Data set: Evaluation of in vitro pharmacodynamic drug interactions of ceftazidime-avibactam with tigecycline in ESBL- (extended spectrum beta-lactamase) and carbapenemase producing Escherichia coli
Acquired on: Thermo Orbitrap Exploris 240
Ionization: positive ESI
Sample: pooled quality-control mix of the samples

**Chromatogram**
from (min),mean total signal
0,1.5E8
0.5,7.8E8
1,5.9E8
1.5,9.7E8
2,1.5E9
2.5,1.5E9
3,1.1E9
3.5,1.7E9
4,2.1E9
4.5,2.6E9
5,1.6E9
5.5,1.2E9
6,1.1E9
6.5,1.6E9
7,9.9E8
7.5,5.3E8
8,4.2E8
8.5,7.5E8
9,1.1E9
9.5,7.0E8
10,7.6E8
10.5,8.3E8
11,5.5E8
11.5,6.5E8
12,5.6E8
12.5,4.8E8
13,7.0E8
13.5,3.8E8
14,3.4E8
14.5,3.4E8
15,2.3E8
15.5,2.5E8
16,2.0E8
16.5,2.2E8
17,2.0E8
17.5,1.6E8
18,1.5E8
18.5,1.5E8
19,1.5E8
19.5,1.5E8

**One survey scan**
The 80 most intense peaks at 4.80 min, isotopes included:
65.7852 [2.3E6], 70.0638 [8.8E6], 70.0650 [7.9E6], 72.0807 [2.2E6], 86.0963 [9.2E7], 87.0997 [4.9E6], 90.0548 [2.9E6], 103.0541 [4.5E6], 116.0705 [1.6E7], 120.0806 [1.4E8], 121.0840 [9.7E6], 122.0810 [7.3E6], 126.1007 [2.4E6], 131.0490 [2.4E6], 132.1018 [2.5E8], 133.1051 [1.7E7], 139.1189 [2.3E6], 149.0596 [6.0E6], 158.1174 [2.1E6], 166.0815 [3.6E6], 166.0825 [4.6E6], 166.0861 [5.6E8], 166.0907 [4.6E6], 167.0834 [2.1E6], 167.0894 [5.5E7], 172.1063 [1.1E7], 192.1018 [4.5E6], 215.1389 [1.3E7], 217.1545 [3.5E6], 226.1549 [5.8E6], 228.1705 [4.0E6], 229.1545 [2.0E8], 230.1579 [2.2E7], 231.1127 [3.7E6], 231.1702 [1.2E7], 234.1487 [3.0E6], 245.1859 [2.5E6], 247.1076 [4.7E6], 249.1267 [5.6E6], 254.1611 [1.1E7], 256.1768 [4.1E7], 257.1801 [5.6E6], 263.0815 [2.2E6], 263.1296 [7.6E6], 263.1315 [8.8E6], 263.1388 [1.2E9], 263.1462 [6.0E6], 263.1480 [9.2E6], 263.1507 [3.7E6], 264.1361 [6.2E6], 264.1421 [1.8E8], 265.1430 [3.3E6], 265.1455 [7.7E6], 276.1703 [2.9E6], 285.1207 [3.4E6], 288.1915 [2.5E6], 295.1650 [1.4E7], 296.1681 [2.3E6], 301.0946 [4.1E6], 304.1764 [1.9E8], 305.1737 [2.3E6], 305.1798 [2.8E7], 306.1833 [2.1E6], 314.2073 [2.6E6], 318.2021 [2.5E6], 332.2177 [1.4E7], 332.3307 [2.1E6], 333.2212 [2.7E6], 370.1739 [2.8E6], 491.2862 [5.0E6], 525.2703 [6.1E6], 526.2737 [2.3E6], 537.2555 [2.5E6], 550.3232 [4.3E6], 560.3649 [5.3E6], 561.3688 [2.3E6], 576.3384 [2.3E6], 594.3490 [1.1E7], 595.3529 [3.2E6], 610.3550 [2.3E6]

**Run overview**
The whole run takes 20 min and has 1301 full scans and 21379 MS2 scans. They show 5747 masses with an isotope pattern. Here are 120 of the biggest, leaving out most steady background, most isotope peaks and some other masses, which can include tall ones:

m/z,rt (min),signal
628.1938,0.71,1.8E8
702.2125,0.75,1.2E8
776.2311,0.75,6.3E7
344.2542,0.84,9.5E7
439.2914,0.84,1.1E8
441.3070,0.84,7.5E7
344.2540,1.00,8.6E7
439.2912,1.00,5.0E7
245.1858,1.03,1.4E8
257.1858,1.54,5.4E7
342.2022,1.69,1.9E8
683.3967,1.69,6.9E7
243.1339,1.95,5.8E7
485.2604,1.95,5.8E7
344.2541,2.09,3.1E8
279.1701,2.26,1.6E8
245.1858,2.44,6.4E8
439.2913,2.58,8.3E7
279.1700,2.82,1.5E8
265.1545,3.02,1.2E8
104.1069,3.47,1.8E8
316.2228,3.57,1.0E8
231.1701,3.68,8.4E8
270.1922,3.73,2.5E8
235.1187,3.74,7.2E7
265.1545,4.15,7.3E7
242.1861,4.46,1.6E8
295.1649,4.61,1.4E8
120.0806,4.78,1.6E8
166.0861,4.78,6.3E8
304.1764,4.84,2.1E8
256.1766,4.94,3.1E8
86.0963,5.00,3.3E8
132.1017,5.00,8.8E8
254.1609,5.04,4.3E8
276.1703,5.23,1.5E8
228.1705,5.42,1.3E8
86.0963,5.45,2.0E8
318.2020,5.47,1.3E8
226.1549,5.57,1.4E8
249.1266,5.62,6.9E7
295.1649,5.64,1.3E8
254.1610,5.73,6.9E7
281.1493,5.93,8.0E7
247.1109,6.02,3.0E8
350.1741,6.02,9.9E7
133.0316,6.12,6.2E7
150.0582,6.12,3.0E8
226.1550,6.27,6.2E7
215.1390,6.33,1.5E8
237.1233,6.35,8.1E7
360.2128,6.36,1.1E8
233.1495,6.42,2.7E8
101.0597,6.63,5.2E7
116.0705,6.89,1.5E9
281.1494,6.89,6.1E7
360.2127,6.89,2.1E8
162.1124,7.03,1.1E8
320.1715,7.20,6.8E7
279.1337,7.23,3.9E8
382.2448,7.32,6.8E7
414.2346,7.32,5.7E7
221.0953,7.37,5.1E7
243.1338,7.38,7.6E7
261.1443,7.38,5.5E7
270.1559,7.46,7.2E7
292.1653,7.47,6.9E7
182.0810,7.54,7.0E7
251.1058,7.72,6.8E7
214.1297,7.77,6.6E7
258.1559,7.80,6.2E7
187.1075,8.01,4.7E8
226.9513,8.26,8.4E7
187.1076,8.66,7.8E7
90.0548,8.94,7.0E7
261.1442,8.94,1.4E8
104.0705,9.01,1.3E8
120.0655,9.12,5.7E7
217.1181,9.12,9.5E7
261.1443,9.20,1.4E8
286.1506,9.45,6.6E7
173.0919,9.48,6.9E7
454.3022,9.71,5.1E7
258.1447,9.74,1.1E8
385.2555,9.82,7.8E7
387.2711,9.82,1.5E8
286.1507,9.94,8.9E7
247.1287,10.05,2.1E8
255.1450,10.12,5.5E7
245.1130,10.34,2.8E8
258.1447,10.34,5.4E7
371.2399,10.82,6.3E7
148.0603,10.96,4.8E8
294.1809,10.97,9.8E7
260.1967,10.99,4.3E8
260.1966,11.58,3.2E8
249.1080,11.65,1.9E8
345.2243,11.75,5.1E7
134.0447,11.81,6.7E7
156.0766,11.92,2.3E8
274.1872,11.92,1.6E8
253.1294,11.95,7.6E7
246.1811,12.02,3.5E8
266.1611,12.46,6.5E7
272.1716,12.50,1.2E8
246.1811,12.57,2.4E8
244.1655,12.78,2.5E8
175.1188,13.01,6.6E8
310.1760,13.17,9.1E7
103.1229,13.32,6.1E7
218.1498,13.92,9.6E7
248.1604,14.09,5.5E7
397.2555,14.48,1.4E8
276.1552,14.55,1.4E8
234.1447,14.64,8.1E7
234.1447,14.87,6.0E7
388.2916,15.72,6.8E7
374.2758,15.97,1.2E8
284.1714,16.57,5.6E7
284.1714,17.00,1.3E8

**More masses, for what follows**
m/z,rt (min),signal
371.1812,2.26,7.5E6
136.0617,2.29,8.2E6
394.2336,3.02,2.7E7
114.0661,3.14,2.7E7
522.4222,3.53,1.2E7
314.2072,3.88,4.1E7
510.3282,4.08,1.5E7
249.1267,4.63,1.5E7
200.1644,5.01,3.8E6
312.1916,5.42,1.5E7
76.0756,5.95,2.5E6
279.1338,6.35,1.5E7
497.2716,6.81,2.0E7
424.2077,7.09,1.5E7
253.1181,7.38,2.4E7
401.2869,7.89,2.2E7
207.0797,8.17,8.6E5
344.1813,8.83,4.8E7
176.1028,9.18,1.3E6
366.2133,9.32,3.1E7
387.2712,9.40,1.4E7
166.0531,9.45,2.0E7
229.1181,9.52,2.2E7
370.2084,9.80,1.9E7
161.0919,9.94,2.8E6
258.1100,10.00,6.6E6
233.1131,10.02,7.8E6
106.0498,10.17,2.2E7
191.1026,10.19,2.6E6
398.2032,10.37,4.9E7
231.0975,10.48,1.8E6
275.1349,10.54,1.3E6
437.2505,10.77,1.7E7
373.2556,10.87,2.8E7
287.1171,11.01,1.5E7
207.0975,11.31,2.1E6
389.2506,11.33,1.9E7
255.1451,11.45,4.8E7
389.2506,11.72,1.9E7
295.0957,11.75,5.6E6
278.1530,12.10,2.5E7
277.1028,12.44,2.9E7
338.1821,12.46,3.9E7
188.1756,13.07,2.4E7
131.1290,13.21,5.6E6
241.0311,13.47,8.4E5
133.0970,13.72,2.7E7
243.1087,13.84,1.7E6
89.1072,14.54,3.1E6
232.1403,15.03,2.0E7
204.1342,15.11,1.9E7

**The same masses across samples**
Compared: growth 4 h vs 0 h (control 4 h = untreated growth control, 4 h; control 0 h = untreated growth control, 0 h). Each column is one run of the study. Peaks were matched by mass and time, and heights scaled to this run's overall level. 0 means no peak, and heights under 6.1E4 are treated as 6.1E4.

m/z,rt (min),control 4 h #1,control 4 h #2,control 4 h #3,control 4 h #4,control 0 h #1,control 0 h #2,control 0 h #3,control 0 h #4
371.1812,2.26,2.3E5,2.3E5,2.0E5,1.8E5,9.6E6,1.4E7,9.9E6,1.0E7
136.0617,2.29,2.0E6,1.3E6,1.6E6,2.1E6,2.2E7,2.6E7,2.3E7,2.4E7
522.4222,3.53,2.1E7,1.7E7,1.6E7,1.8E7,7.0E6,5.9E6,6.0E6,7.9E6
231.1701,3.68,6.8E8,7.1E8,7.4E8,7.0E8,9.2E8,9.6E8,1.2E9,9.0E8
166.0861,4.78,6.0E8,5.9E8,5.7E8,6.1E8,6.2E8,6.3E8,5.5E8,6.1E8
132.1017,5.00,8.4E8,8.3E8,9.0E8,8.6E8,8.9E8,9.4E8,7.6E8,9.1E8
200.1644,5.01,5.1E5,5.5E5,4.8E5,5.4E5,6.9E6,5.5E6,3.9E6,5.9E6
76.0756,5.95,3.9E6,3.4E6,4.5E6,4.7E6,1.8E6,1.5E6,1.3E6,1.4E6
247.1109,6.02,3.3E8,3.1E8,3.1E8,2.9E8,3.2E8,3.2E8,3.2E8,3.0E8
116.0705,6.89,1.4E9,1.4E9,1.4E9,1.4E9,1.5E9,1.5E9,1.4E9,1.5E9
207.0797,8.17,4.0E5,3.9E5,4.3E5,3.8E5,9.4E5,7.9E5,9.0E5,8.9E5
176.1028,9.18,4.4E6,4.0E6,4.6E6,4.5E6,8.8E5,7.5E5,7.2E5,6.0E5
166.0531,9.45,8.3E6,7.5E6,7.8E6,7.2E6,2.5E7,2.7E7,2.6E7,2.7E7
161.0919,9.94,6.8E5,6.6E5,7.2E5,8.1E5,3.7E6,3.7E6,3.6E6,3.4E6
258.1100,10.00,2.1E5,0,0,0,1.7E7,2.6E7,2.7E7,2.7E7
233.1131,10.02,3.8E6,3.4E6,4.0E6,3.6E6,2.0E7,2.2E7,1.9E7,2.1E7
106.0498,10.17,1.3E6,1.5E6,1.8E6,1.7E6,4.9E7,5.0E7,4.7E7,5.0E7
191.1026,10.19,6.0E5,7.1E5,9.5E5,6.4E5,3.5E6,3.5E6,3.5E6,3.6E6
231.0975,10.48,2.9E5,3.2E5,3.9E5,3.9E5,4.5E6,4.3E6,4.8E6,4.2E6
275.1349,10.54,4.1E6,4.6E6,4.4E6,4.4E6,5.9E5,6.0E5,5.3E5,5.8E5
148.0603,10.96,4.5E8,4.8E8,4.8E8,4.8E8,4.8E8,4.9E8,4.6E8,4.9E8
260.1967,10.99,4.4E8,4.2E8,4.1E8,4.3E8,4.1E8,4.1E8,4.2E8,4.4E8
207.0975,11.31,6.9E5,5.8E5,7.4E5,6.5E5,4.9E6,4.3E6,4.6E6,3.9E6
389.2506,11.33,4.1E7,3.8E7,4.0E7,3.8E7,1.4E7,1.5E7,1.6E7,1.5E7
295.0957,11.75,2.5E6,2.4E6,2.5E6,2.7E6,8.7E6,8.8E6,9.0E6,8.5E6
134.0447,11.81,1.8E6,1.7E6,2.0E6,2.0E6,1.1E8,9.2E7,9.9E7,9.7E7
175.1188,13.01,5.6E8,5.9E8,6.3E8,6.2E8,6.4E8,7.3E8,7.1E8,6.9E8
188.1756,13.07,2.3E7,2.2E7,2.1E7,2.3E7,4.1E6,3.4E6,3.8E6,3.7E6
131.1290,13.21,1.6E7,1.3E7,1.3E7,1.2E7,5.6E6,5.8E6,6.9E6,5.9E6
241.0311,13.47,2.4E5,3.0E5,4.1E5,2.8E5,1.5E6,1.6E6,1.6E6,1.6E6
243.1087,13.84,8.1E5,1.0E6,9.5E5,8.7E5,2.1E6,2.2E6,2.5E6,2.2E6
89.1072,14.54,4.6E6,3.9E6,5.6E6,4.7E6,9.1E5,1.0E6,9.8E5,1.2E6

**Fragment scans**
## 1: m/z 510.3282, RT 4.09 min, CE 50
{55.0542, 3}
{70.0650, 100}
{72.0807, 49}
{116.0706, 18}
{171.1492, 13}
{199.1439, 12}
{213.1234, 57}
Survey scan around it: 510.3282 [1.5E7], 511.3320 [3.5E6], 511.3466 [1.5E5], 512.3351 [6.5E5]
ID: Tentatively CC(C)C(N)C(=O)NC(C(=O)NC(C(=O)N1CCCC1C(=O)N1CCCC1C(=O)O)C(C)C)C(C)C or a related isomer (C25H43N5O6, [M+H]+). Estimated probability 0.53. Class: Polypeptides.
Peak formulas, by exact mass:
- 70.0650: C4H8N+
- 72.0807: C4H10N+
- 116.0706: C5H10NO2+
- 171.1492: C9H19N2O+
- 199.1439: C10H19N2O2+
- 213.1234: C10H17N2O3+
Ranked candidates for C25H43N5O6 [M+H]+:
- CC(C)C(N)C(=O)NC(C(=O)NC(C(=O)N1CCCC1C(=O)N1CCCC1C(=O)O)C(C)C)C(C)C, p=47%
- none of these, p=53%

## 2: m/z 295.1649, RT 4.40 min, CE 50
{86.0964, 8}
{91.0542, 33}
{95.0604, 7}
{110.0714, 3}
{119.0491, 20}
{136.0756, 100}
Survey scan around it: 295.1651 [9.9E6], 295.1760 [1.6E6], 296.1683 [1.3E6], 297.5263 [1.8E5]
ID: C15H22N2O4, seen as [M+H]+. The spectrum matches H-Tyr-Ile-OH, CCC(C)C(NC(=O)C(N)Cc1ccc(O)cc1)C(=O)O (MSI level 2). The isomer H-Tyr-Leu-OH (CC(C)CC(NC(=O)C(N)Cc1ccc(O)cc1)C(=O)O) fits about as well. (Organic acids and derivatives / Carboxylic acids and derivatives).
Peak formulas, by exact mass:
- 86.0964: C5H12N+
- 91.0542: C7H7+
- 119.0491: C8H7O+
- 136.0756: C8H10NO+

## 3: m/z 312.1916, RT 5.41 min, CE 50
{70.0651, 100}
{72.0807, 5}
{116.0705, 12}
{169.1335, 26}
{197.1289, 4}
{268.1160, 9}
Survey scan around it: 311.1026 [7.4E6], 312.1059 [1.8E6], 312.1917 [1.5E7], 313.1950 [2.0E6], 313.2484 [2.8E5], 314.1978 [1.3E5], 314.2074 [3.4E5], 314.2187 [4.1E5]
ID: Tentatively Pro-Val-Pro, CC(C)C(NC(=O)C1CCCN1)C(=O)N1CCCC1C(=O)O or a related isomer (C15H25N3O4, [M+H]+). Estimated probability 0.64.
Peak formulas, by exact mass:
- 70.0651: C4H8N+
- 72.0807: C4H10N+
- 116.0705: C5H10NO2+
- 169.1335: C9H17N2O+

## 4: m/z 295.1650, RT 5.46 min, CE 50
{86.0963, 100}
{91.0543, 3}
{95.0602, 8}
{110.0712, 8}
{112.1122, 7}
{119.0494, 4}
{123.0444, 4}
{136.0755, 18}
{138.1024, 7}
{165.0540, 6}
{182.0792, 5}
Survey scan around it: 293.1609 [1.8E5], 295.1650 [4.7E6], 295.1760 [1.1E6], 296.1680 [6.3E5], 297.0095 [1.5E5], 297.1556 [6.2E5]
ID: [M+H]+ of C15H22N2O4: H-Leu-Tyr-OH, CC(C)CC(N)C(=O)NC(Cc1ccc(O)cc1)C(=O)O, or an isomer much like it. Estimated probability 0.90.
Peak formulas, by exact mass:
- 86.0963: C5H12N+
- 95.0602: C5H7N2+
- 112.1122: C7H14N+
- 119.0494: C8H7O+
- 136.0755: C8H10NO+
- 165.0540: C9H9O3+
Ranked candidates for C15H22N2O4 [M+H]+:
- H-Leu-Tyr-OH, CC(C)CC(N)C(=O)NC(Cc1ccc(O)cc1)C(=O)O, p=29%
- Ile-Tyr, CCC(C)C(N)C(=O)NC(Cc1ccc(O)cc1)C(=O)O, p=14%
- none of these, p=57%

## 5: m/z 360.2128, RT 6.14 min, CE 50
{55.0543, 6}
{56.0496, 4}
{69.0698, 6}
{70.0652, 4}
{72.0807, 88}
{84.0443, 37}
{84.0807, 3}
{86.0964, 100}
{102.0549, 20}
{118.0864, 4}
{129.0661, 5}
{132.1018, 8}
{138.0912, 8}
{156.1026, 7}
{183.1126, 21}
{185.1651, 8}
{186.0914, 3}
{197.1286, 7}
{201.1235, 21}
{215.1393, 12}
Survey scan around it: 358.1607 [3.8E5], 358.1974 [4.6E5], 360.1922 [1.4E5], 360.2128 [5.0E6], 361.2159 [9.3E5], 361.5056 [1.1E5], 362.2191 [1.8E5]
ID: Tentatively Glu-Val-Leu, CC(C)CC(NC(=O)C(NC(=O)C(N)CCC(=O)O)C(C)C)C(=O)O or a related isomer (C16H29N3O6, [M+H]+). Estimated probability 0.52. Class: Polypeptides.
Peak formulas, by exact mass:
- 55.0543: C4H7+
- 56.0496: C3H6N+
- 69.0698: C5H9+
- 72.0807: C4H10N+
- 84.0443: C4H6NO+
- 86.0964: C5H12N+
- 102.0549: C4H8NO2+
- 118.0864: C5H12NO2+
- 129.0661: C5H9N2O2+
- 132.1018: C6H14NO2+
- 138.0912: C8H12NO+
- 156.1026: C8H14NO2+
- 183.1126: C9H15N2O2+
- 185.1651: C10H21N2O+
- 197.1286: C10H17N2O2+
- 201.1235: C9H17N2O3+
- 215.1393: C10H19N2O3+

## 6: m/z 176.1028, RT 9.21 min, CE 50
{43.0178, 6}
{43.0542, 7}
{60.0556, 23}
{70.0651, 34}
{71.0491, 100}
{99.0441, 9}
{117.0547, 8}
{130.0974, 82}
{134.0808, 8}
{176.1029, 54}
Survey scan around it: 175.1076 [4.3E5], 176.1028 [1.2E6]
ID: [M+H]+ of C6H13N3O3; best candidate, uncertain: 5-Guanidino-2-hydroxypentanoic acid, N=C(N)NCCCC(O)C(=O)O. Estimated probability 0.63.
Peak formulas, by exact mass:
- 43.0178: C2H3O+
- 43.0542: C3H7+
- 70.0651: C4H8N+
- 71.0491: C4H7O+
- 99.0441: C5H7O2+ (loss of CH7N3O)
- 117.0547: C5H9O3+ (loss of CH5N3)
- 130.0974: C5H12N3O+ (loss of CH2O2)
- 134.0808: C5H12NO3+ (loss of CH2N2)
- 176.1029: precursor
Ranked candidates for C6H13N3O3 [M+H]+:
- 5-Guanidino-2-hydroxypentanoic acid, N=C(N)NCCCC(O)C(=O)O, p=63%
- none of these, p=37%

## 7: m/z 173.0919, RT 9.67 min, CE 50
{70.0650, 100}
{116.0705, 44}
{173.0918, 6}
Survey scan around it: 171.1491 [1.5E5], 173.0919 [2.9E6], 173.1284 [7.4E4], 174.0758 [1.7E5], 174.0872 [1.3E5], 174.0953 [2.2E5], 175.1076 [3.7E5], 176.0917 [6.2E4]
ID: [M+H]+ of C7H12N2O3: Glycyl-L-proline, NCC(=O)N1CCCC1C(=O)O, or an isomer much like it. Estimated probability 0.95. Class: Carboxylic acids and derivatives.
Peak formulas, by exact mass:
- 70.0650: C4H8N+
- 116.0705: C5H10NO2+ (loss of C2H3NO)
- 173.0918: precursor

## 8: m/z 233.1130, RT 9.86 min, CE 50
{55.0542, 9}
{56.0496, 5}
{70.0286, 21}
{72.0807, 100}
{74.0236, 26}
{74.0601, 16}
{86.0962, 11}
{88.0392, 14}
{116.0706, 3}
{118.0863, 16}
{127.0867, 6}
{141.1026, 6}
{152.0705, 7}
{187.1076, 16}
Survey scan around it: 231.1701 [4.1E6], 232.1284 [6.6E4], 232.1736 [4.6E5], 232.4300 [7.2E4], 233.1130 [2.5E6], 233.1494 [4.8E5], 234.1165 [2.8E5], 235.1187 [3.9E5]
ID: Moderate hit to Aspartyl-Valine, CC(C)C(NC(=O)C(N)CC(=O)O)C(=O)O; C9H16N2O5 as [M+H]+. The formula is firmer than the structure. Belongs to Carboxylic acids and derivatives.
Peak formulas, by exact mass:
- 70.0286: C3H4NO+
- 72.0807: C4H10N+
- 74.0236: C2H4NO2+
- 118.0863: C5H12NO2+
- 141.1026: C7H13N2O+ (loss of C2H4O4)
- 187.1076: C8H15N2O3+ (loss of CH2O2)

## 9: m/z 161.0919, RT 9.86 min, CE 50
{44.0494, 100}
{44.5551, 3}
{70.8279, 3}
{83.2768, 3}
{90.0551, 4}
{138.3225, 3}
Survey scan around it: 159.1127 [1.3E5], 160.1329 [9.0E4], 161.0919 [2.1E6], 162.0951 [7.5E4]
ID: Tentatively alanyl-L-alanine, CC(N)C(=O)NC(C)C(=O)O or a related isomer (C6H12N2O3, [M+H]+). Estimated probability 0.56. Class: Carboxylic acids and derivatives.
Peak formulas, by exact mass:
- 44.0494: C2H6N+
Ranked candidates for C6H12N2O3 [M+H]+:
- alanyl-L-alanine, CC(N)C(=O)NC(C)C(=O)O, p=44%
- none of these, p=56%

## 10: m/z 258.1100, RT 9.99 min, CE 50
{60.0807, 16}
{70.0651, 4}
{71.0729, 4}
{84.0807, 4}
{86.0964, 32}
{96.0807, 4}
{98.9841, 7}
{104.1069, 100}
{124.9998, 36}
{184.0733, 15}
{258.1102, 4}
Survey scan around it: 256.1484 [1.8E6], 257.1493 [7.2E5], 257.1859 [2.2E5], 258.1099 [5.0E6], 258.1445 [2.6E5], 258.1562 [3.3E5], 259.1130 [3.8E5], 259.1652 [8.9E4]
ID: [M+H]+, C8H20NO6P, C[N+](C)(C)CCOP(=O)([O-])OCC(O)CO, Glycero-3-phosphocholine [level 2]. (Glycerophospholipids).
Peak formulas, by exact mass:
- 60.0807: C3H10N+
- 86.0964: C5H12N+
- 98.9841: H4O4P+
- 104.1069: C5H14NO+
- 124.9998: C2H6O4P+
- 184.0733: C5H15NO4P+ (loss of C3H6O2)
- 258.1102: precursor

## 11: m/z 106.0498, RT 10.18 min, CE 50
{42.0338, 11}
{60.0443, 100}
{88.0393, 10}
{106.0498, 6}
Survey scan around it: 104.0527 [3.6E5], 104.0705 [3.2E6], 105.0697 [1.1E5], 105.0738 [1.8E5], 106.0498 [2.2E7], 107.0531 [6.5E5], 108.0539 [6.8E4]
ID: [M+H]+ of C3H7NO3, probably SERINE, NC(CO)C(=O)O. Estimated probability 0.72.
Peak formulas, by exact mass:
- 42.0338: C2H4N+ (loss of CH2O2 + H2O)
- 60.0443: C2H6NO+ (loss of CH2O2)
- 88.0393: C3H6NO2+ (loss of H2O)
- 106.0498: precursor
Ranked candidates for C3H7NO3 [M+H]+:
- SERINE, NC(CO)C(=O)O, p=72%
- none of these, p=28%

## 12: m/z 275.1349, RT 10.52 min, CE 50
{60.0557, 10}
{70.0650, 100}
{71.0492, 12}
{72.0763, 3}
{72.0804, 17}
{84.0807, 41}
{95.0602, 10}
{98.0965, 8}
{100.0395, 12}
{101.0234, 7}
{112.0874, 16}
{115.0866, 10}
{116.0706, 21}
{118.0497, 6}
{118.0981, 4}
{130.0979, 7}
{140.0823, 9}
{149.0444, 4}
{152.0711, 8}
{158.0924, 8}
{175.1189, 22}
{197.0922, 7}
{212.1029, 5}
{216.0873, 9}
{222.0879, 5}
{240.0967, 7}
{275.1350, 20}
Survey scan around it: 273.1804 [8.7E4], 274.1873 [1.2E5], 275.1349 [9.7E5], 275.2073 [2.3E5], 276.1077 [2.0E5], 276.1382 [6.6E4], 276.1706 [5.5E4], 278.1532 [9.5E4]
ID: Tentatively 5-carbamimidamido-2-(3-carboxypropanoylamino)pentanoic acid, NC(N)=NCCCC(NC(=O)CCC(=O)O)C(=O)O or a related isomer (C10H18N4O5, [M+H]+). Estimated probability 0.60.
Peak formulas, by exact mass:
- 70.0650: C4H8N+
- 71.0492: C4H7O+
- 72.0804: C4H10N+
- 84.0807: C5H10N+
- 95.0602: C5H7N2+
- 98.0965: C6H12N+
- 100.0395: C4H6NO2+
- 101.0234: C4H5O3+
- 112.0874: C5H10N3+
- 115.0866: C5H11N2O+
- 116.0706: C5H10NO2+
- 118.0497: C4H8NO3+
- 130.0979: C5H12N3O+
- 140.0823: C6H10N3O+
- 152.0711: C8H10NO2+
- 158.0924: C6H12N3O2+
- 175.1189: C6H15N4O2+
- 197.0922: C9H13N2O3+ (loss of CH6N2O2)
- 212.1029: C9H14N3O3+ (loss of CH5NO2)
- 216.0873: C9H14NO5+ (loss of CH5N3)
- 222.0879: C10H12N3O3+ (loss of 2 H2O + NH3)
- 275.1350: precursor

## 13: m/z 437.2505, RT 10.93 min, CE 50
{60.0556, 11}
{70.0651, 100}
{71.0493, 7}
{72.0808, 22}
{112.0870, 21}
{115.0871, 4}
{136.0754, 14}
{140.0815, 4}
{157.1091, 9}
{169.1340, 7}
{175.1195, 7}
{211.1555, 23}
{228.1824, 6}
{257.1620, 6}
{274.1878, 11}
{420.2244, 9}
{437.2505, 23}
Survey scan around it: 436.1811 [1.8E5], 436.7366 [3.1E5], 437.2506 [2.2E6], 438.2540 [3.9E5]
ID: Tentatively Arg-Val-Tyr, CC(C)C(NC(=O)C(N)CCCN=C(N)N)C(=O)NC(Cc1ccc(O)cc1)C(=O)O or a related isomer (C20H32N6O5, [M+H]+). Estimated probability 0.63.
Peak formulas, by exact mass:
- 70.0651: C4H8N+
- 71.0493: C4H7O+
- 72.0808: C4H10N+
- 112.0870: C5H10N3+
- 115.0871: C5H11N2O+
- 136.0754: C8H10NO+
- 157.1091: C6H13N4O+
- 169.1340: C9H17N2O+
- 175.1195: C6H15N4O2+
- 211.1555: C10H19N4O+
- 228.1824: C10H22N5O+
- 274.1878: C11H24N5O3+
- 420.2244: C20H30N5O5+ (loss of NH3)
- 437.2505: precursor

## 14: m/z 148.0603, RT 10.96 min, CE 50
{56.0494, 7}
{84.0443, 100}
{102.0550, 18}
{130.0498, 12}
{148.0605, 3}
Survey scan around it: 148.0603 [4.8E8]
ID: C5H9NO4, seen as [M+H]+. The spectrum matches glutamic acid, NC(CCC(=O)O)C(=O)O (MSI level 2).
Peak formulas, by exact mass:
- 56.0494: C3H6N+ (loss of C2H4O4)
- 84.0443: C4H6NO+ (loss of CH2O2 + H2O)
- 102.0550: C4H8NO2+ (loss of CH2O2)
- 130.0498: C5H8NO3+ (loss of H2O)
- 148.0605: precursor

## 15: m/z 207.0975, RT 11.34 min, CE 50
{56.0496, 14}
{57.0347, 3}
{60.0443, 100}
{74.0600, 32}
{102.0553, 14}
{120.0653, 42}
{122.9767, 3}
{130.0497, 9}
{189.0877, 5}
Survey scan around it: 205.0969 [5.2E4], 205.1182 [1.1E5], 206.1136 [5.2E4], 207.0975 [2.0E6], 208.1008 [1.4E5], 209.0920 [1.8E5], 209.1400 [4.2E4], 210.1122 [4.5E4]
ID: Likely Serinylthreonine, CC(O)C(NC(=O)C(N)CO)C(=O)O or a close isomer (C7H14N2O5, [M+H]+). Estimated probability 0.71. Class: Carboxylic acids and derivatives.
Peak formulas, by exact mass:
- 56.0496: C3H6N+
- 60.0443: C2H6NO+
- 74.0600: C3H8NO+
- 102.0553: C4H8NO2+
- 120.0653: C4H10NO3+ (loss of C3H5NO2)
- 130.0497: C5H8NO3+ (loss of C2H7NO2)
- 189.0877: C7H13N2O4+ (loss of H2O)

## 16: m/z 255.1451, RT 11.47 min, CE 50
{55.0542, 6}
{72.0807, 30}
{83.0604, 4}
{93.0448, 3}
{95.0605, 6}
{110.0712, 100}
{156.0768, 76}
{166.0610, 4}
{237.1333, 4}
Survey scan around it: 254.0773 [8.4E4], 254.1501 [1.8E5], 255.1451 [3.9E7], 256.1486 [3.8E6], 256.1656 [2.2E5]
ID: Likely valylhistidine, CC(C)C(N)C(=O)NC(Cc1cnc[nH]1)C(=O)O or a close isomer (C11H18N4O3, [M+H]+). Estimated probability 0.73. Class: Carboxylic acids and derivatives.
Peak formulas, by exact mass:
- 55.0542: C4H7+
- 72.0807: C4H10N+
- 83.0604: C4H7N2+
- 95.0605: C5H7N2+
- 110.0712: C5H8N3+
- 156.0768: C6H10N3O2+ (loss of C5H9NO)

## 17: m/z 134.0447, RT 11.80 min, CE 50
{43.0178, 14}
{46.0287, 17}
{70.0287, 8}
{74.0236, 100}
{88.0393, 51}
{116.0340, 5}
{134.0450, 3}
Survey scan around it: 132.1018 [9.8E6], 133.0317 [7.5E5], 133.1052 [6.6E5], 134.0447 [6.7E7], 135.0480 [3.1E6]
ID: Putatively Aspartic acid (C4H7NO4, [M+H]+): NC(CC(=O)O)C(=O)O Isomers are not excluded.
Peak formulas, by exact mass:
- 43.0178: C2H3O+ (loss of C2H5NO3)
- 46.0287: CH4NO+ (loss of C3H4O3)
- 70.0287: C3H4NO+ (loss of CH2O2 + H2O)
- 74.0236: C2H4NO2+ (loss of C2H4O2)
- 88.0393: C3H6NO2+ (loss of CH2O2)
- 116.0340: C4H6NO3+ (loss of H2O)
- 134.0450: precursor

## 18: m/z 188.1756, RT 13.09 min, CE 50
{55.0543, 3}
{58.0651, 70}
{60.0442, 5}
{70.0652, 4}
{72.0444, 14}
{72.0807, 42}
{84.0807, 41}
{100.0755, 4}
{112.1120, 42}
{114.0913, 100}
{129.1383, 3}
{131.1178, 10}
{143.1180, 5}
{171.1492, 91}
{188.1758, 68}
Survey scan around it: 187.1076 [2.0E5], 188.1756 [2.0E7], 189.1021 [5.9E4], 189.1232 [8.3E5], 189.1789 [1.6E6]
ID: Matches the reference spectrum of N8-Acetylspermidine. Formula C9H21N3O, ion [M+H]+, structure CC(O)=NCCCCNCCCN. Belongs to Carboximidic acids and derivatives.
Peak formulas, by exact mass:
- 55.0543: C4H7+
- 58.0651: C3H8N+
- 60.0442: C2H6NO+
- 70.0652: C4H8N+
- 72.0444: C3H6NO+
- 72.0807: C4H10N+
- 84.0807: C5H10N+
- 100.0755: C5H10NO+ (piece *CCCN=C(C)O)
- 112.1120: C7H14N+ (loss of C2H8N2O)
- 114.0913: C6H12NO+ (piece *CCCCN=C(C)O)
- 129.1383: C7H17N2+ (piece *CCCCNCCCN)
- 131.1178: C6H15N2O+ (piece *NCCCCN=C(C)O)
- 143.1180: C7H15N2O+ (loss of C2H7N)
- 171.1492: C9H19N2O+ (loss of NH3)
- 188.1758: precursor

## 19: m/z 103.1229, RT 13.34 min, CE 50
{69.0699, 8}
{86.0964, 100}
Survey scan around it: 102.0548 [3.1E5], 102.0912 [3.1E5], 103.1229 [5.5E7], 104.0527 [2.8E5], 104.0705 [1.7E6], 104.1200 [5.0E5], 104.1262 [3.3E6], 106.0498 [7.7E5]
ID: Cadaverine, NCCCCCN; C5H14N2, [M+H]+. No standard was run. Estimated probability 0.91. Class: Organonitrogen compounds.
Peak formulas, by exact mass:
- 86.0964: C5H12N+ (loss of NH3)
Ranked candidates for C5H14N2 [M+H]+:
- Cadaverine, NCCCCCN, p=91%
- none of these, p=9%

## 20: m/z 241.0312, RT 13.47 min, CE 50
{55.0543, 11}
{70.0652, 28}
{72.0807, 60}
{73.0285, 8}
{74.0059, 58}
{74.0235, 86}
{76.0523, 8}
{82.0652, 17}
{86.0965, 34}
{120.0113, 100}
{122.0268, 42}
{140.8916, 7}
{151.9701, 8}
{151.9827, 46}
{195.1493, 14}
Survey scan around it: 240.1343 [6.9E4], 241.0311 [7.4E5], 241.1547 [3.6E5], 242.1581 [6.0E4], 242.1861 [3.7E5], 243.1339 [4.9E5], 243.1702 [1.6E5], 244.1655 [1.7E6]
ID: C6H12N2O4S2, [M+H]+: Cystine or an isomer (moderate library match). NC(CSSCC(N)C(=O)O)C(=O)O.
Peak formulas, by exact mass:
- 73.0285: C3H5O2+
- 74.0059: C2H4NS+
- 74.0235: C2H4NO2+
- 120.0113: C3H6NO2S+
- 122.0268: C3H8NO2S+
- 151.9827: C3H6NO2S2+ (loss of C3H7NO2)

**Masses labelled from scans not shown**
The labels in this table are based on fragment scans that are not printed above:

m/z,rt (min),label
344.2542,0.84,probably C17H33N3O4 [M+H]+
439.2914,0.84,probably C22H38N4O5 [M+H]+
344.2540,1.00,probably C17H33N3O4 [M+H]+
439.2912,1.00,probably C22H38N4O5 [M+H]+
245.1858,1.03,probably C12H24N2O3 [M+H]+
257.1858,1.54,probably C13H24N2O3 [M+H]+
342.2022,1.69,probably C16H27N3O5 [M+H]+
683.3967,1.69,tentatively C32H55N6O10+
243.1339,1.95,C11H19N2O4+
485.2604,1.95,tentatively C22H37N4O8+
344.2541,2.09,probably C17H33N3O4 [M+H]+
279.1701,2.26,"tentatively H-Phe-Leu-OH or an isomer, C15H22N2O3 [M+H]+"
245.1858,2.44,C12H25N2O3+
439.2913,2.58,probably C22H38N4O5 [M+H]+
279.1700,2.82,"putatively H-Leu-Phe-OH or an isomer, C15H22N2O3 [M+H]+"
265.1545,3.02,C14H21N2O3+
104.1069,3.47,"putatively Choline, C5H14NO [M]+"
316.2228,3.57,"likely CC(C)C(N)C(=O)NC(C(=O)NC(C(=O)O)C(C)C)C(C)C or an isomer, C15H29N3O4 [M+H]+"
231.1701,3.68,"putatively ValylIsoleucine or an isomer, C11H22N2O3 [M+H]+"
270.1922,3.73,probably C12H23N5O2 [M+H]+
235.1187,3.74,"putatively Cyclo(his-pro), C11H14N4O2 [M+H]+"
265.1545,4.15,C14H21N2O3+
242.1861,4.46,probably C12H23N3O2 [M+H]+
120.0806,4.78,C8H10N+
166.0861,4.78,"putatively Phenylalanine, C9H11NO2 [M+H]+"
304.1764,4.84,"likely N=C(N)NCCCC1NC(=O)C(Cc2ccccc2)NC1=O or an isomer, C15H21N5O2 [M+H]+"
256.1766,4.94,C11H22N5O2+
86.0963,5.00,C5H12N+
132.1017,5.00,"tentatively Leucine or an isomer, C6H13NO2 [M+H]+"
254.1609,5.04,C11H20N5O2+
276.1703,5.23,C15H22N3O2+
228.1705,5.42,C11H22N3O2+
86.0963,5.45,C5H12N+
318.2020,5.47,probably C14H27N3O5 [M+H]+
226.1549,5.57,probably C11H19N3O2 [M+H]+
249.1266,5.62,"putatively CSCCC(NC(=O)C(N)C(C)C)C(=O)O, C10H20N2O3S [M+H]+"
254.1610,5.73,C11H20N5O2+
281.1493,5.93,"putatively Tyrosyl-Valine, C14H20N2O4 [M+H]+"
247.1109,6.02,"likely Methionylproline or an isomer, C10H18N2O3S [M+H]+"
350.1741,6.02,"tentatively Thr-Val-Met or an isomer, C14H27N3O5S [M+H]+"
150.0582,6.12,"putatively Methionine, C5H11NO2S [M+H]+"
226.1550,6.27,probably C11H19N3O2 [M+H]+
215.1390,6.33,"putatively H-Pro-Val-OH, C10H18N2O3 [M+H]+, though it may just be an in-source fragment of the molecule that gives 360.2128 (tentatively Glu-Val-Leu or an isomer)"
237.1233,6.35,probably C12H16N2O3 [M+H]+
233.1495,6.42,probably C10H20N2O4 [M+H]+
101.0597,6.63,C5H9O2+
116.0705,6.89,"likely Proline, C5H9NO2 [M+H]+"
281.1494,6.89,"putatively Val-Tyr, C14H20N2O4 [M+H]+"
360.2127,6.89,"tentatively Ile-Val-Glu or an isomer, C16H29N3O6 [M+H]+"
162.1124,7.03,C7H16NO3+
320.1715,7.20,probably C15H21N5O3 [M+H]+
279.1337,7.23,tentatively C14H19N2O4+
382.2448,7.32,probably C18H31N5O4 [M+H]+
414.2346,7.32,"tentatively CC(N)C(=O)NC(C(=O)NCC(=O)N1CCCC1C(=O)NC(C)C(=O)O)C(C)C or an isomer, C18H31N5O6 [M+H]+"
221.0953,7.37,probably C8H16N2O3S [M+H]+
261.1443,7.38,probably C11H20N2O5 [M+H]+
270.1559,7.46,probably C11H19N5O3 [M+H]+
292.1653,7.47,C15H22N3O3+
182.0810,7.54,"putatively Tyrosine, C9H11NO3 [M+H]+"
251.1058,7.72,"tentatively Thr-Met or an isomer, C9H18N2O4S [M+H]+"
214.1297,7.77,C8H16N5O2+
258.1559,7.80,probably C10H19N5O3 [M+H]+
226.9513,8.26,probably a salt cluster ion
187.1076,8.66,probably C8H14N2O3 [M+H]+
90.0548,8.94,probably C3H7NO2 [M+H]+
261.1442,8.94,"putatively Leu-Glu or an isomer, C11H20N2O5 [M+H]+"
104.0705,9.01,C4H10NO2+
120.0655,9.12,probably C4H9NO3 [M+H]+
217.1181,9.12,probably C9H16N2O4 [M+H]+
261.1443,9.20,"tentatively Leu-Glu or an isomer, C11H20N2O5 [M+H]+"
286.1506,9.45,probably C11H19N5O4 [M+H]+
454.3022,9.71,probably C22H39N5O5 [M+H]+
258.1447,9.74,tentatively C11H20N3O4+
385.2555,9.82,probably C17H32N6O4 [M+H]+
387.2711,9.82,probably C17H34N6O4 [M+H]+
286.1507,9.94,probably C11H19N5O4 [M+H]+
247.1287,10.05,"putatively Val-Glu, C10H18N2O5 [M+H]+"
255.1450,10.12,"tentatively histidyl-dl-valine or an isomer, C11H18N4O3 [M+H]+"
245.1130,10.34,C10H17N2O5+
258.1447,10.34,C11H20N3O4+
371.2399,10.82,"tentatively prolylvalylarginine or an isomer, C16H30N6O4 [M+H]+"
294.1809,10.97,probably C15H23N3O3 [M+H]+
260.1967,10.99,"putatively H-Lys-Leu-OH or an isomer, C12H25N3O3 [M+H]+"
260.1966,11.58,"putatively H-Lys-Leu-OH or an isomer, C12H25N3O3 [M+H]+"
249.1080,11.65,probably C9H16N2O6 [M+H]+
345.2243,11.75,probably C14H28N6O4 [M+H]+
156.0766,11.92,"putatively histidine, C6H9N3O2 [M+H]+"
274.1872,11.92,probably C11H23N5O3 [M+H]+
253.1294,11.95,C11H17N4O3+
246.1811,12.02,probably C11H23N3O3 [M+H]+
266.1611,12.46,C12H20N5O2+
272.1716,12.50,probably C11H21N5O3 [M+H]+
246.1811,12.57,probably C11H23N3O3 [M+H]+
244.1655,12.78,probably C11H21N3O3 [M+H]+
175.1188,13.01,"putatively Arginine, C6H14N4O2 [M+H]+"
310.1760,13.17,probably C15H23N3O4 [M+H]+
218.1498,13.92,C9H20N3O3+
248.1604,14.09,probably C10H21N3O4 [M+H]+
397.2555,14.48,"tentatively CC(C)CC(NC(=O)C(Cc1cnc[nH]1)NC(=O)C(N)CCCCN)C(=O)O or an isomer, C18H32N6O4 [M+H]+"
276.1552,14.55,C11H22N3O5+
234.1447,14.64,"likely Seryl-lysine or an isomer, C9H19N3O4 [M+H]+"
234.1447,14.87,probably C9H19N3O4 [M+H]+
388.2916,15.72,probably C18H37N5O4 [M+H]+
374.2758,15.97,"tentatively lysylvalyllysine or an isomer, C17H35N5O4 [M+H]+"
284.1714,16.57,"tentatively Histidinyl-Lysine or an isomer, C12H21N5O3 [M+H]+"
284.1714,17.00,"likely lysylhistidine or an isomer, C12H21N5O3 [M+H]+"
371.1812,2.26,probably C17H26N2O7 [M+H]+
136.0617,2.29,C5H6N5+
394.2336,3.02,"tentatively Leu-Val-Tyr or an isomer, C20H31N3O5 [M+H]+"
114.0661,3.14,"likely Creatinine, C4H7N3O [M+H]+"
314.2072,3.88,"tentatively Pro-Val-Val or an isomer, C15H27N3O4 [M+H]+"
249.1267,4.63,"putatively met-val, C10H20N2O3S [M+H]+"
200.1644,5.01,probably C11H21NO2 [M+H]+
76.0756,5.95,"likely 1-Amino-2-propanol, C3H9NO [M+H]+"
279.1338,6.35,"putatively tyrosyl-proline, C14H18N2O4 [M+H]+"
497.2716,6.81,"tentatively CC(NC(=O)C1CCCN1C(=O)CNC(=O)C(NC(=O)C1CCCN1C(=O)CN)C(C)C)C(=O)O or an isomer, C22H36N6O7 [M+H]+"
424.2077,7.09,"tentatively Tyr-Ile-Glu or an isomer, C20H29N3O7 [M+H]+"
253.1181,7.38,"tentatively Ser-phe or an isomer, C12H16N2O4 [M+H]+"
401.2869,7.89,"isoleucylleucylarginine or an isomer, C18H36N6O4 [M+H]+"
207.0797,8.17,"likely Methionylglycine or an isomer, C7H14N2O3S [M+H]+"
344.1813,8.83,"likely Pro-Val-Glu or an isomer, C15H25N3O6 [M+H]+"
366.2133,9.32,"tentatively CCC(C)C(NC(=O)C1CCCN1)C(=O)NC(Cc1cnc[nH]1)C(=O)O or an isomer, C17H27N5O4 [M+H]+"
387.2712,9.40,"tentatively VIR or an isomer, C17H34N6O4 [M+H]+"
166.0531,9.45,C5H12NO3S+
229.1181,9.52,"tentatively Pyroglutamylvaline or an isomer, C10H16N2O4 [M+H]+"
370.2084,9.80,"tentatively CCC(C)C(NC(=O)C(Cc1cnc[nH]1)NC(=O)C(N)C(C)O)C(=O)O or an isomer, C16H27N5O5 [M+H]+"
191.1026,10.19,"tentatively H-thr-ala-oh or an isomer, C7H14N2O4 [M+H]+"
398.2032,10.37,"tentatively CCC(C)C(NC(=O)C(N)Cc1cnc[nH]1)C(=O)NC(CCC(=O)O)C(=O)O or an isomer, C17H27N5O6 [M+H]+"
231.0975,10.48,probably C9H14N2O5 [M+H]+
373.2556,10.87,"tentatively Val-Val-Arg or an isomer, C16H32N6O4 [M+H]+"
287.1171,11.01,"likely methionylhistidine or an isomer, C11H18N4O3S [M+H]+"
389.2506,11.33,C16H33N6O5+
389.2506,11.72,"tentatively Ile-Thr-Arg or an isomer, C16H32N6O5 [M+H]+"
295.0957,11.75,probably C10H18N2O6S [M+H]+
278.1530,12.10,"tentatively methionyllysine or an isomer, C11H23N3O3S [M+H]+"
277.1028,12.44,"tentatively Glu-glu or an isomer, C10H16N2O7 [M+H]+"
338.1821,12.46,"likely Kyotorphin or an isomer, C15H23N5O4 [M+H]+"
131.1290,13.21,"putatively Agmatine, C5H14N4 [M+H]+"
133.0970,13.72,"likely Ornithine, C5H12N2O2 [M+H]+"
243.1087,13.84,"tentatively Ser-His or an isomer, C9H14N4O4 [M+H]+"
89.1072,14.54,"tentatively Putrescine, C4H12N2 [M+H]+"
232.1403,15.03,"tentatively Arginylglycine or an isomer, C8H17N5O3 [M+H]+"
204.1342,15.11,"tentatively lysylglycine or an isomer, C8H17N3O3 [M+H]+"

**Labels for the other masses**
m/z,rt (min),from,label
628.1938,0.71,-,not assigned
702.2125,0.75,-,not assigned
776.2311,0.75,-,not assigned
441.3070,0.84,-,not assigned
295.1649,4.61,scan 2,"putatively H-Tyr-Ile-OH or an isomer, C15H22N2O4 [M+H]+"
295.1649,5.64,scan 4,"H-Leu-Tyr-OH or an isomer, C15H22N2O4 [M+H]+"
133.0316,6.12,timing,probably [M+H-NH3]+ of the molecule that gives 150.0582 (putatively Methionine)
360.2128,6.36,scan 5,"tentatively Glu-Val-Leu or an isomer, C16H29N3O6 [M+H]+"
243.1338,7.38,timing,probably [M+H-H2O]+ of the molecule that gives 261.1443 (C11H20N2O5)
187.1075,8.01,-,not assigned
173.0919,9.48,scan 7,"Glycyl-L-proline or an isomer, C7H12N2O3 [M+H]+"
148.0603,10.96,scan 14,"putatively glutamic acid, C5H9NO4 [M+H]+"
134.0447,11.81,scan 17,"putatively Aspartic acid, C4H7NO4 [M+H]+"
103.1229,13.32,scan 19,"Cadaverine, C5H14N2 [M+H]+"
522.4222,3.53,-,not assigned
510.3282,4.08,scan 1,"tentatively CC(C)C(N)C(=O)NC(C(=O)NC(C(=O)N1CCCC1C(=O)N1CCCC1C(=O)O)C(C)C)C(C)C or an isomer, C25H43N5O6 [M+H]+"
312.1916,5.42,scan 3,"tentatively Pro-Val-Pro or an isomer, C15H25N3O4 [M+H]+"
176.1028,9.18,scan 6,"tentatively 5-Guanidino-2-hydroxypentanoic acid, C6H13N3O3 [M+H]+"
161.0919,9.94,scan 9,"tentatively alanyl-L-alanine or an isomer, C6H12N2O3 [M+H]+"
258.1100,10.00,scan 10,"putatively Glycero-3-phosphocholine, C8H20NO6P [M+H]+"
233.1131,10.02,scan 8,"tentatively Aspartyl-Valine or an isomer, C9H16N2O5 [M+H]+"
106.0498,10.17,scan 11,"likely SERINE, C3H7NO3 [M+H]+"
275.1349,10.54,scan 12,"tentatively 5-carbamimidamido-2-(3-carboxypropanoylamino)pentanoic acid or an isomer, C10H18N4O5 [M+H]+"
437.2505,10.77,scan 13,"tentatively Arg-Val-Tyr or an isomer, C20H32N6O5 [M+H]+"
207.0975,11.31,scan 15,"likely Serinylthreonine or an isomer, C7H14N2O5 [M+H]+"
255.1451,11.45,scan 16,"likely valylhistidine or an isomer, C11H18N4O3 [M+H]+"
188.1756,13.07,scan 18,"putatively N8-Acetylspermidine, C9H21N3O [M+H]+"
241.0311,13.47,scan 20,"tentatively Cystine or an isomer, C6H12N2O4S2 [M+H]+"

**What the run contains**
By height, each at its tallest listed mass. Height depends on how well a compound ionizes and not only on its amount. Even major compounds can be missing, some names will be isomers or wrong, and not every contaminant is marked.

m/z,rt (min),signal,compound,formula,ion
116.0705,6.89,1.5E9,likely Proline,C5H9NO2,[M+H]+
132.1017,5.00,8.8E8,tentatively Leucine or an isomer,C6H13NO2,[M+H]+
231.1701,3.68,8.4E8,putatively ValylIsoleucine or an isomer,C11H22N2O3,[M+H]+
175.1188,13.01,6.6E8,putatively Arginine,C6H14N4O2,[M+H]+
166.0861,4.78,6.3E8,putatively Phenylalanine,C9H11NO2,[M+H]+
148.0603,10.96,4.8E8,putatively glutamic acid,C5H9NO4,[M+H]+
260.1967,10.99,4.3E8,putatively H-Lys-Leu-OH or an isomer,C12H25N3O3,[M+H]+
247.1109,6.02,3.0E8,likely Methionylproline or an isomer,C10H18N2O3S,[M+H]+
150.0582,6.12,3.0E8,putatively Methionine,C5H11NO2S,[M+H]+
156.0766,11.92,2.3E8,putatively histidine,C6H9N3O2,[M+H]+
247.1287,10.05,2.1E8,putatively Val-Glu,C10H18N2O5,[M+H]+
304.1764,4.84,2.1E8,likely N=C(N)NCCCC1NC(=O)C(Cc2ccccc2)NC1=O or an isomer,C15H21N5O2,[M+H]+
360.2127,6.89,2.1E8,tentatively Ile-Val-Glu or an isomer,C16H29N3O6,[M+H]+
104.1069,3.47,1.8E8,putatively Choline,C5H14NO,[M]+
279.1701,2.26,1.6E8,tentatively H-Phe-Leu-OH or an isomer,C15H22N2O3,[M+H]+
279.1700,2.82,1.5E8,putatively H-Leu-Phe-OH or an isomer,C15H22N2O3,[M+H]+
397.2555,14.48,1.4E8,tentatively CC(C)CC(NC(=O)C(Cc1cnc[nH]1)NC(=O)C(N)CCCCN)C(=O)O or an isomer,C18H32N6O4,[M+H]+
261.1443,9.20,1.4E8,tentatively Leu-Glu or an isomer,C11H20N2O5,[M+H]+
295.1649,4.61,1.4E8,putatively H-Tyr-Ile-OH or an isomer,C15H22N2O4,[M+H]+
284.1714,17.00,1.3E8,likely lysylhistidine or an isomer,C12H21N5O3,[M+H]+
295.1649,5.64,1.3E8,H-Leu-Tyr-OH or an isomer,C15H22N2O4,[M+H]+
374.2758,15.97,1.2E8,tentatively lysylvalyllysine or an isomer,C17H35N5O4,[M+H]+
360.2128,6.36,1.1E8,tentatively Glu-Val-Leu or an isomer,C16H29N3O6,[M+H]+
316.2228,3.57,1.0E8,likely CC(C)C(N)C(=O)NC(C(=O)NC(C(=O)O)C(C)C)C(C)C or an isomer,C15H29N3O4,[M+H]+
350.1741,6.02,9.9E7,tentatively Thr-Val-Met or an isomer,C14H27N3O5S,[M+H]+
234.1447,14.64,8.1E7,likely Seryl-lysine or an isomer,C9H19N3O4,[M+H]+
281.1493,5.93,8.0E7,putatively Tyrosyl-Valine,C14H20N2O4,[M+H]+
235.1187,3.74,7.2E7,putatively Cyclo(his-pro),C11H14N4O2,[M+H]+
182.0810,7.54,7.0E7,putatively Tyrosine,C9H11NO3,[M+H]+
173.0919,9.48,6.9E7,Glycyl-L-proline or an isomer,C7H12N2O3,[M+H]+
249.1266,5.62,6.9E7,putatively CSCCC(NC(=O)C(N)C(C)C)C(=O)O,C10H20N2O3S,[M+H]+
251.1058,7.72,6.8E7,tentatively Thr-Met or an isomer,C9H18N2O4S,[M+H]+
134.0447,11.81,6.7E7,putatively Aspartic acid,C4H7NO4,[M+H]+
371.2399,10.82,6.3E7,tentatively prolylvalylarginine or an isomer,C16H30N6O4,[M+H]+
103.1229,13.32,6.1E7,Cadaverine,C5H14N2,[M+H]+
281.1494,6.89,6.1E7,putatively Val-Tyr,C14H20N2O4,[M+H]+
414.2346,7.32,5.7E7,tentatively CC(N)C(=O)NC(C(=O)NCC(=O)N1CCCC1C(=O)NC(C)C(=O)O)C(C)C or an isomer,C18H31N5O6,[M+H]+
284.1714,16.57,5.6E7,tentatively Histidinyl-Lysine or an isomer,C12H21N5O3,[M+H]+
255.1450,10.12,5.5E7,tentatively histidyl-dl-valine or an isomer,C11H18N4O3,[M+H]+
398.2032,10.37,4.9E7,tentatively CCC(C)C(NC(=O)C(N)Cc1cnc[nH]1)C(=O)NC(CCC(=O)O)C(=O)O or an isomer,C17H27N5O6,[M+H]+
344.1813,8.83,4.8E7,likely Pro-Val-Glu or an isomer,C15H25N3O6,[M+H]+
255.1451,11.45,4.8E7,likely valylhistidine or an isomer,C11H18N4O3,[M+H]+
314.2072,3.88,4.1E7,tentatively Pro-Val-Val or an isomer,C15H27N3O4,[M+H]+
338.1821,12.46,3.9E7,likely Kyotorphin or an isomer,C15H23N5O4,[M+H]+
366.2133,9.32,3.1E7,tentatively CCC(C)C(NC(=O)C1CCCN1)C(=O)NC(Cc1cnc[nH]1)C(=O)O or an isomer,C17H27N5O4,[M+H]+
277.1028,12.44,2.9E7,tentatively Glu-glu or an isomer,C10H16N2O7,[M+H]+
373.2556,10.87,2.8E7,tentatively Val-Val-Arg or an isomer,C16H32N6O4,[M+H]+
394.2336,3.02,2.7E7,tentatively Leu-Val-Tyr or an isomer,C20H31N3O5,[M+H]+
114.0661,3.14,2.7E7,likely Creatinine,C4H7N3O,[M+H]+
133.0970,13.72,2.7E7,likely Ornithine,C5H12N2O2,[M+H]+
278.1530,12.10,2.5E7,tentatively methionyllysine or an isomer,C11H23N3O3S,[M+H]+
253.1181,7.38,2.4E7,tentatively Ser-phe or an isomer,C12H16N2O4,[M+H]+
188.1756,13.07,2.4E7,putatively N8-Acetylspermidine,C9H21N3O,[M+H]+
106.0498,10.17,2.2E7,likely SERINE,C3H7NO3,[M+H]+
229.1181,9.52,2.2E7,tentatively Pyroglutamylvaline or an isomer,C10H16N2O4,[M+H]+
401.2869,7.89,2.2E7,isoleucylleucylarginine or an isomer,C18H36N6O4,[M+H]+
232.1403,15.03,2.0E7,tentatively Arginylglycine or an isomer,C8H17N5O3,[M+H]+
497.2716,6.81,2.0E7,tentatively CC(NC(=O)C1CCCN1C(=O)CNC(=O)C(NC(=O)C1CCCN1C(=O)CN)C(C)C)C(=O)O or an isomer,C22H36N6O7,[M+H]+
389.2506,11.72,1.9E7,tentatively Ile-Thr-Arg or an isomer,C16H32N6O5,[M+H]+
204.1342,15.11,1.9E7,tentatively lysylglycine or an isomer,C8H17N3O3,[M+H]+
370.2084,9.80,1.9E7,tentatively CCC(C)C(NC(=O)C(Cc1cnc[nH]1)NC(=O)C(N)C(C)O)C(=O)O or an isomer,C16H27N5O5,[M+H]+
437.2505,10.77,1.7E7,tentatively Arg-Val-Tyr or an isomer,C20H32N6O5,[M+H]+
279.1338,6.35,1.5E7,putatively tyrosyl-proline,C14H18N2O4,[M+H]+
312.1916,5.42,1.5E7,tentatively Pro-Val-Pro or an isomer,C15H25N3O4,[M+H]+
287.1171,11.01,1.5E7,likely methionylhistidine or an isomer,C11H18N4O3S,[M+H]+
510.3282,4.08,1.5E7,tentatively CC(C)C(N)C(=O)NC(C(=O)NC(C(=O)N1CCCC1C(=O)N1CCCC1C(=O)O)C(C)C)C(C)C or an isomer,C25H43N5O6,[M+H]+
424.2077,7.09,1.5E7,tentatively Tyr-Ile-Glu or an isomer,C20H29N3O7,[M+H]+
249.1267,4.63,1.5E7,putatively met-val,C10H20N2O3S,[M+H]+
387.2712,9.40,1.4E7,tentatively VIR or an isomer,C17H34N6O4,[M+H]+

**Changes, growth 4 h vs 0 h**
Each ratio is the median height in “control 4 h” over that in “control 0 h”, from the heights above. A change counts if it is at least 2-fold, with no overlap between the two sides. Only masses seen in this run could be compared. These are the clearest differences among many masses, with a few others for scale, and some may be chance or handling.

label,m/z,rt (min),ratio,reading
"tentatively 5-carbamimidamido-2-(3-carboxypropanoylamino)pentanoic acid or an isomer, C10H18N4O5 [M+H]+",275.1349,10.54,7.5,up in control 4 h
"tentatively 5-Guanidino-2-hydroxypentanoic acid, C6H13N3O3 [M+H]+",176.1028,9.18,6.1,up in control 4 h
"putatively N8-Acetylspermidine, C9H21N3O [M+H]+",188.1756,13.07,6,up in control 4 h
"tentatively Putrescine, C4H12N2 [M+H]+",89.1072,14.54,4.7,up in control 4 h
"likely 1-Amino-2-propanol, C3H9NO [M+H]+",76.0756,5.95,2.9,up in control 4 h
not assigned,522.4222,3.53,2.7,up in control 4 h
C16H33N6O5+,389.2506,11.33,2.6,up in control 4 h
"putatively Agmatine, C5H14N4 [M+H]+",131.1290,13.21,2.2,up in control 4 h
"putatively H-Lys-Leu-OH or an isomer, C12H25N3O3 [M+H]+",260.1967,10.99,1,no clear difference
"putatively glutamic acid, C5H9NO4 [M+H]+",148.0603,10.96,0.99,no clear difference
"likely Methionylproline or an isomer, C10H18N2O3S [M+H]+",247.1109,6.02,0.97,no clear difference
"putatively Phenylalanine, C9H11NO2 [M+H]+",166.0861,4.78,0.97,no clear difference
"tentatively Leucine or an isomer, C6H13NO2 [M+H]+",132.1017,5.00,0.94,no clear difference
"likely Proline, C5H9NO2 [M+H]+",116.0705,6.89,0.93,no clear difference
"putatively Arginine, C6H14N4O2 [M+H]+",175.1188,13.01,0.86,no clear difference
"putatively ValylIsoleucine or an isomer, C11H22N2O3 [M+H]+",231.1701,3.68,0.75,no clear difference
"likely Methionylglycine or an isomer, C7H14N2O3S [M+H]+",207.0797,8.17,0.44,down in control 4 h
"tentatively Ser-His or an isomer, C9H14N4O4 [M+H]+",243.1087,13.84,0.41,down in control 4 h
C5H12NO3S+,166.0531,9.45,0.29,down in control 4 h
probably C10H18N2O6S [M+H]+,295.0957,11.75,0.29,down in control 4 h
"tentatively H-thr-ala-oh or an isomer, C7H14N2O4 [M+H]+",191.1026,10.19,0.19,down in control 4 h
"tentatively alanyl-L-alanine or an isomer, C6H12N2O3 [M+H]+",161.0919,9.94,0.19,down in control 4 h
"tentatively Cystine or an isomer, C6H12N2O4S2 [M+H]+",241.0311,13.47,0.18,down in control 4 h
"tentatively Aspartyl-Valine or an isomer, C9H16N2O5 [M+H]+",233.1131,10.02,0.18,down in control 4 h
"likely Serinylthreonine or an isomer, C7H14N2O5 [M+H]+",207.0975,11.31,0.15,down in control 4 h
probably C11H21NO2 [M+H]+,200.1644,5.01,0.092,down in control 4 h
probably C9H14N2O5 [M+H]+,231.0975,10.48,0.081,down in control 4 h
C5H6N5+,136.0617,2.29,0.077,down in control 4 h
"likely SERINE, C3H7NO3 [M+H]+",106.0498,10.17,0.032,down in control 4 h
probably C17H26N2O7 [M+H]+,371.1812,2.26,0.022,down in control 4 h
"putatively Aspartic acid, C4H7NO4 [M+H]+",134.0447,11.81,0.019,down in control 4 h
"putatively Glycero-3-phosphocholine, C8H20NO6P [M+H]+",258.1100,10.00,under 0.0023,down in control 4 h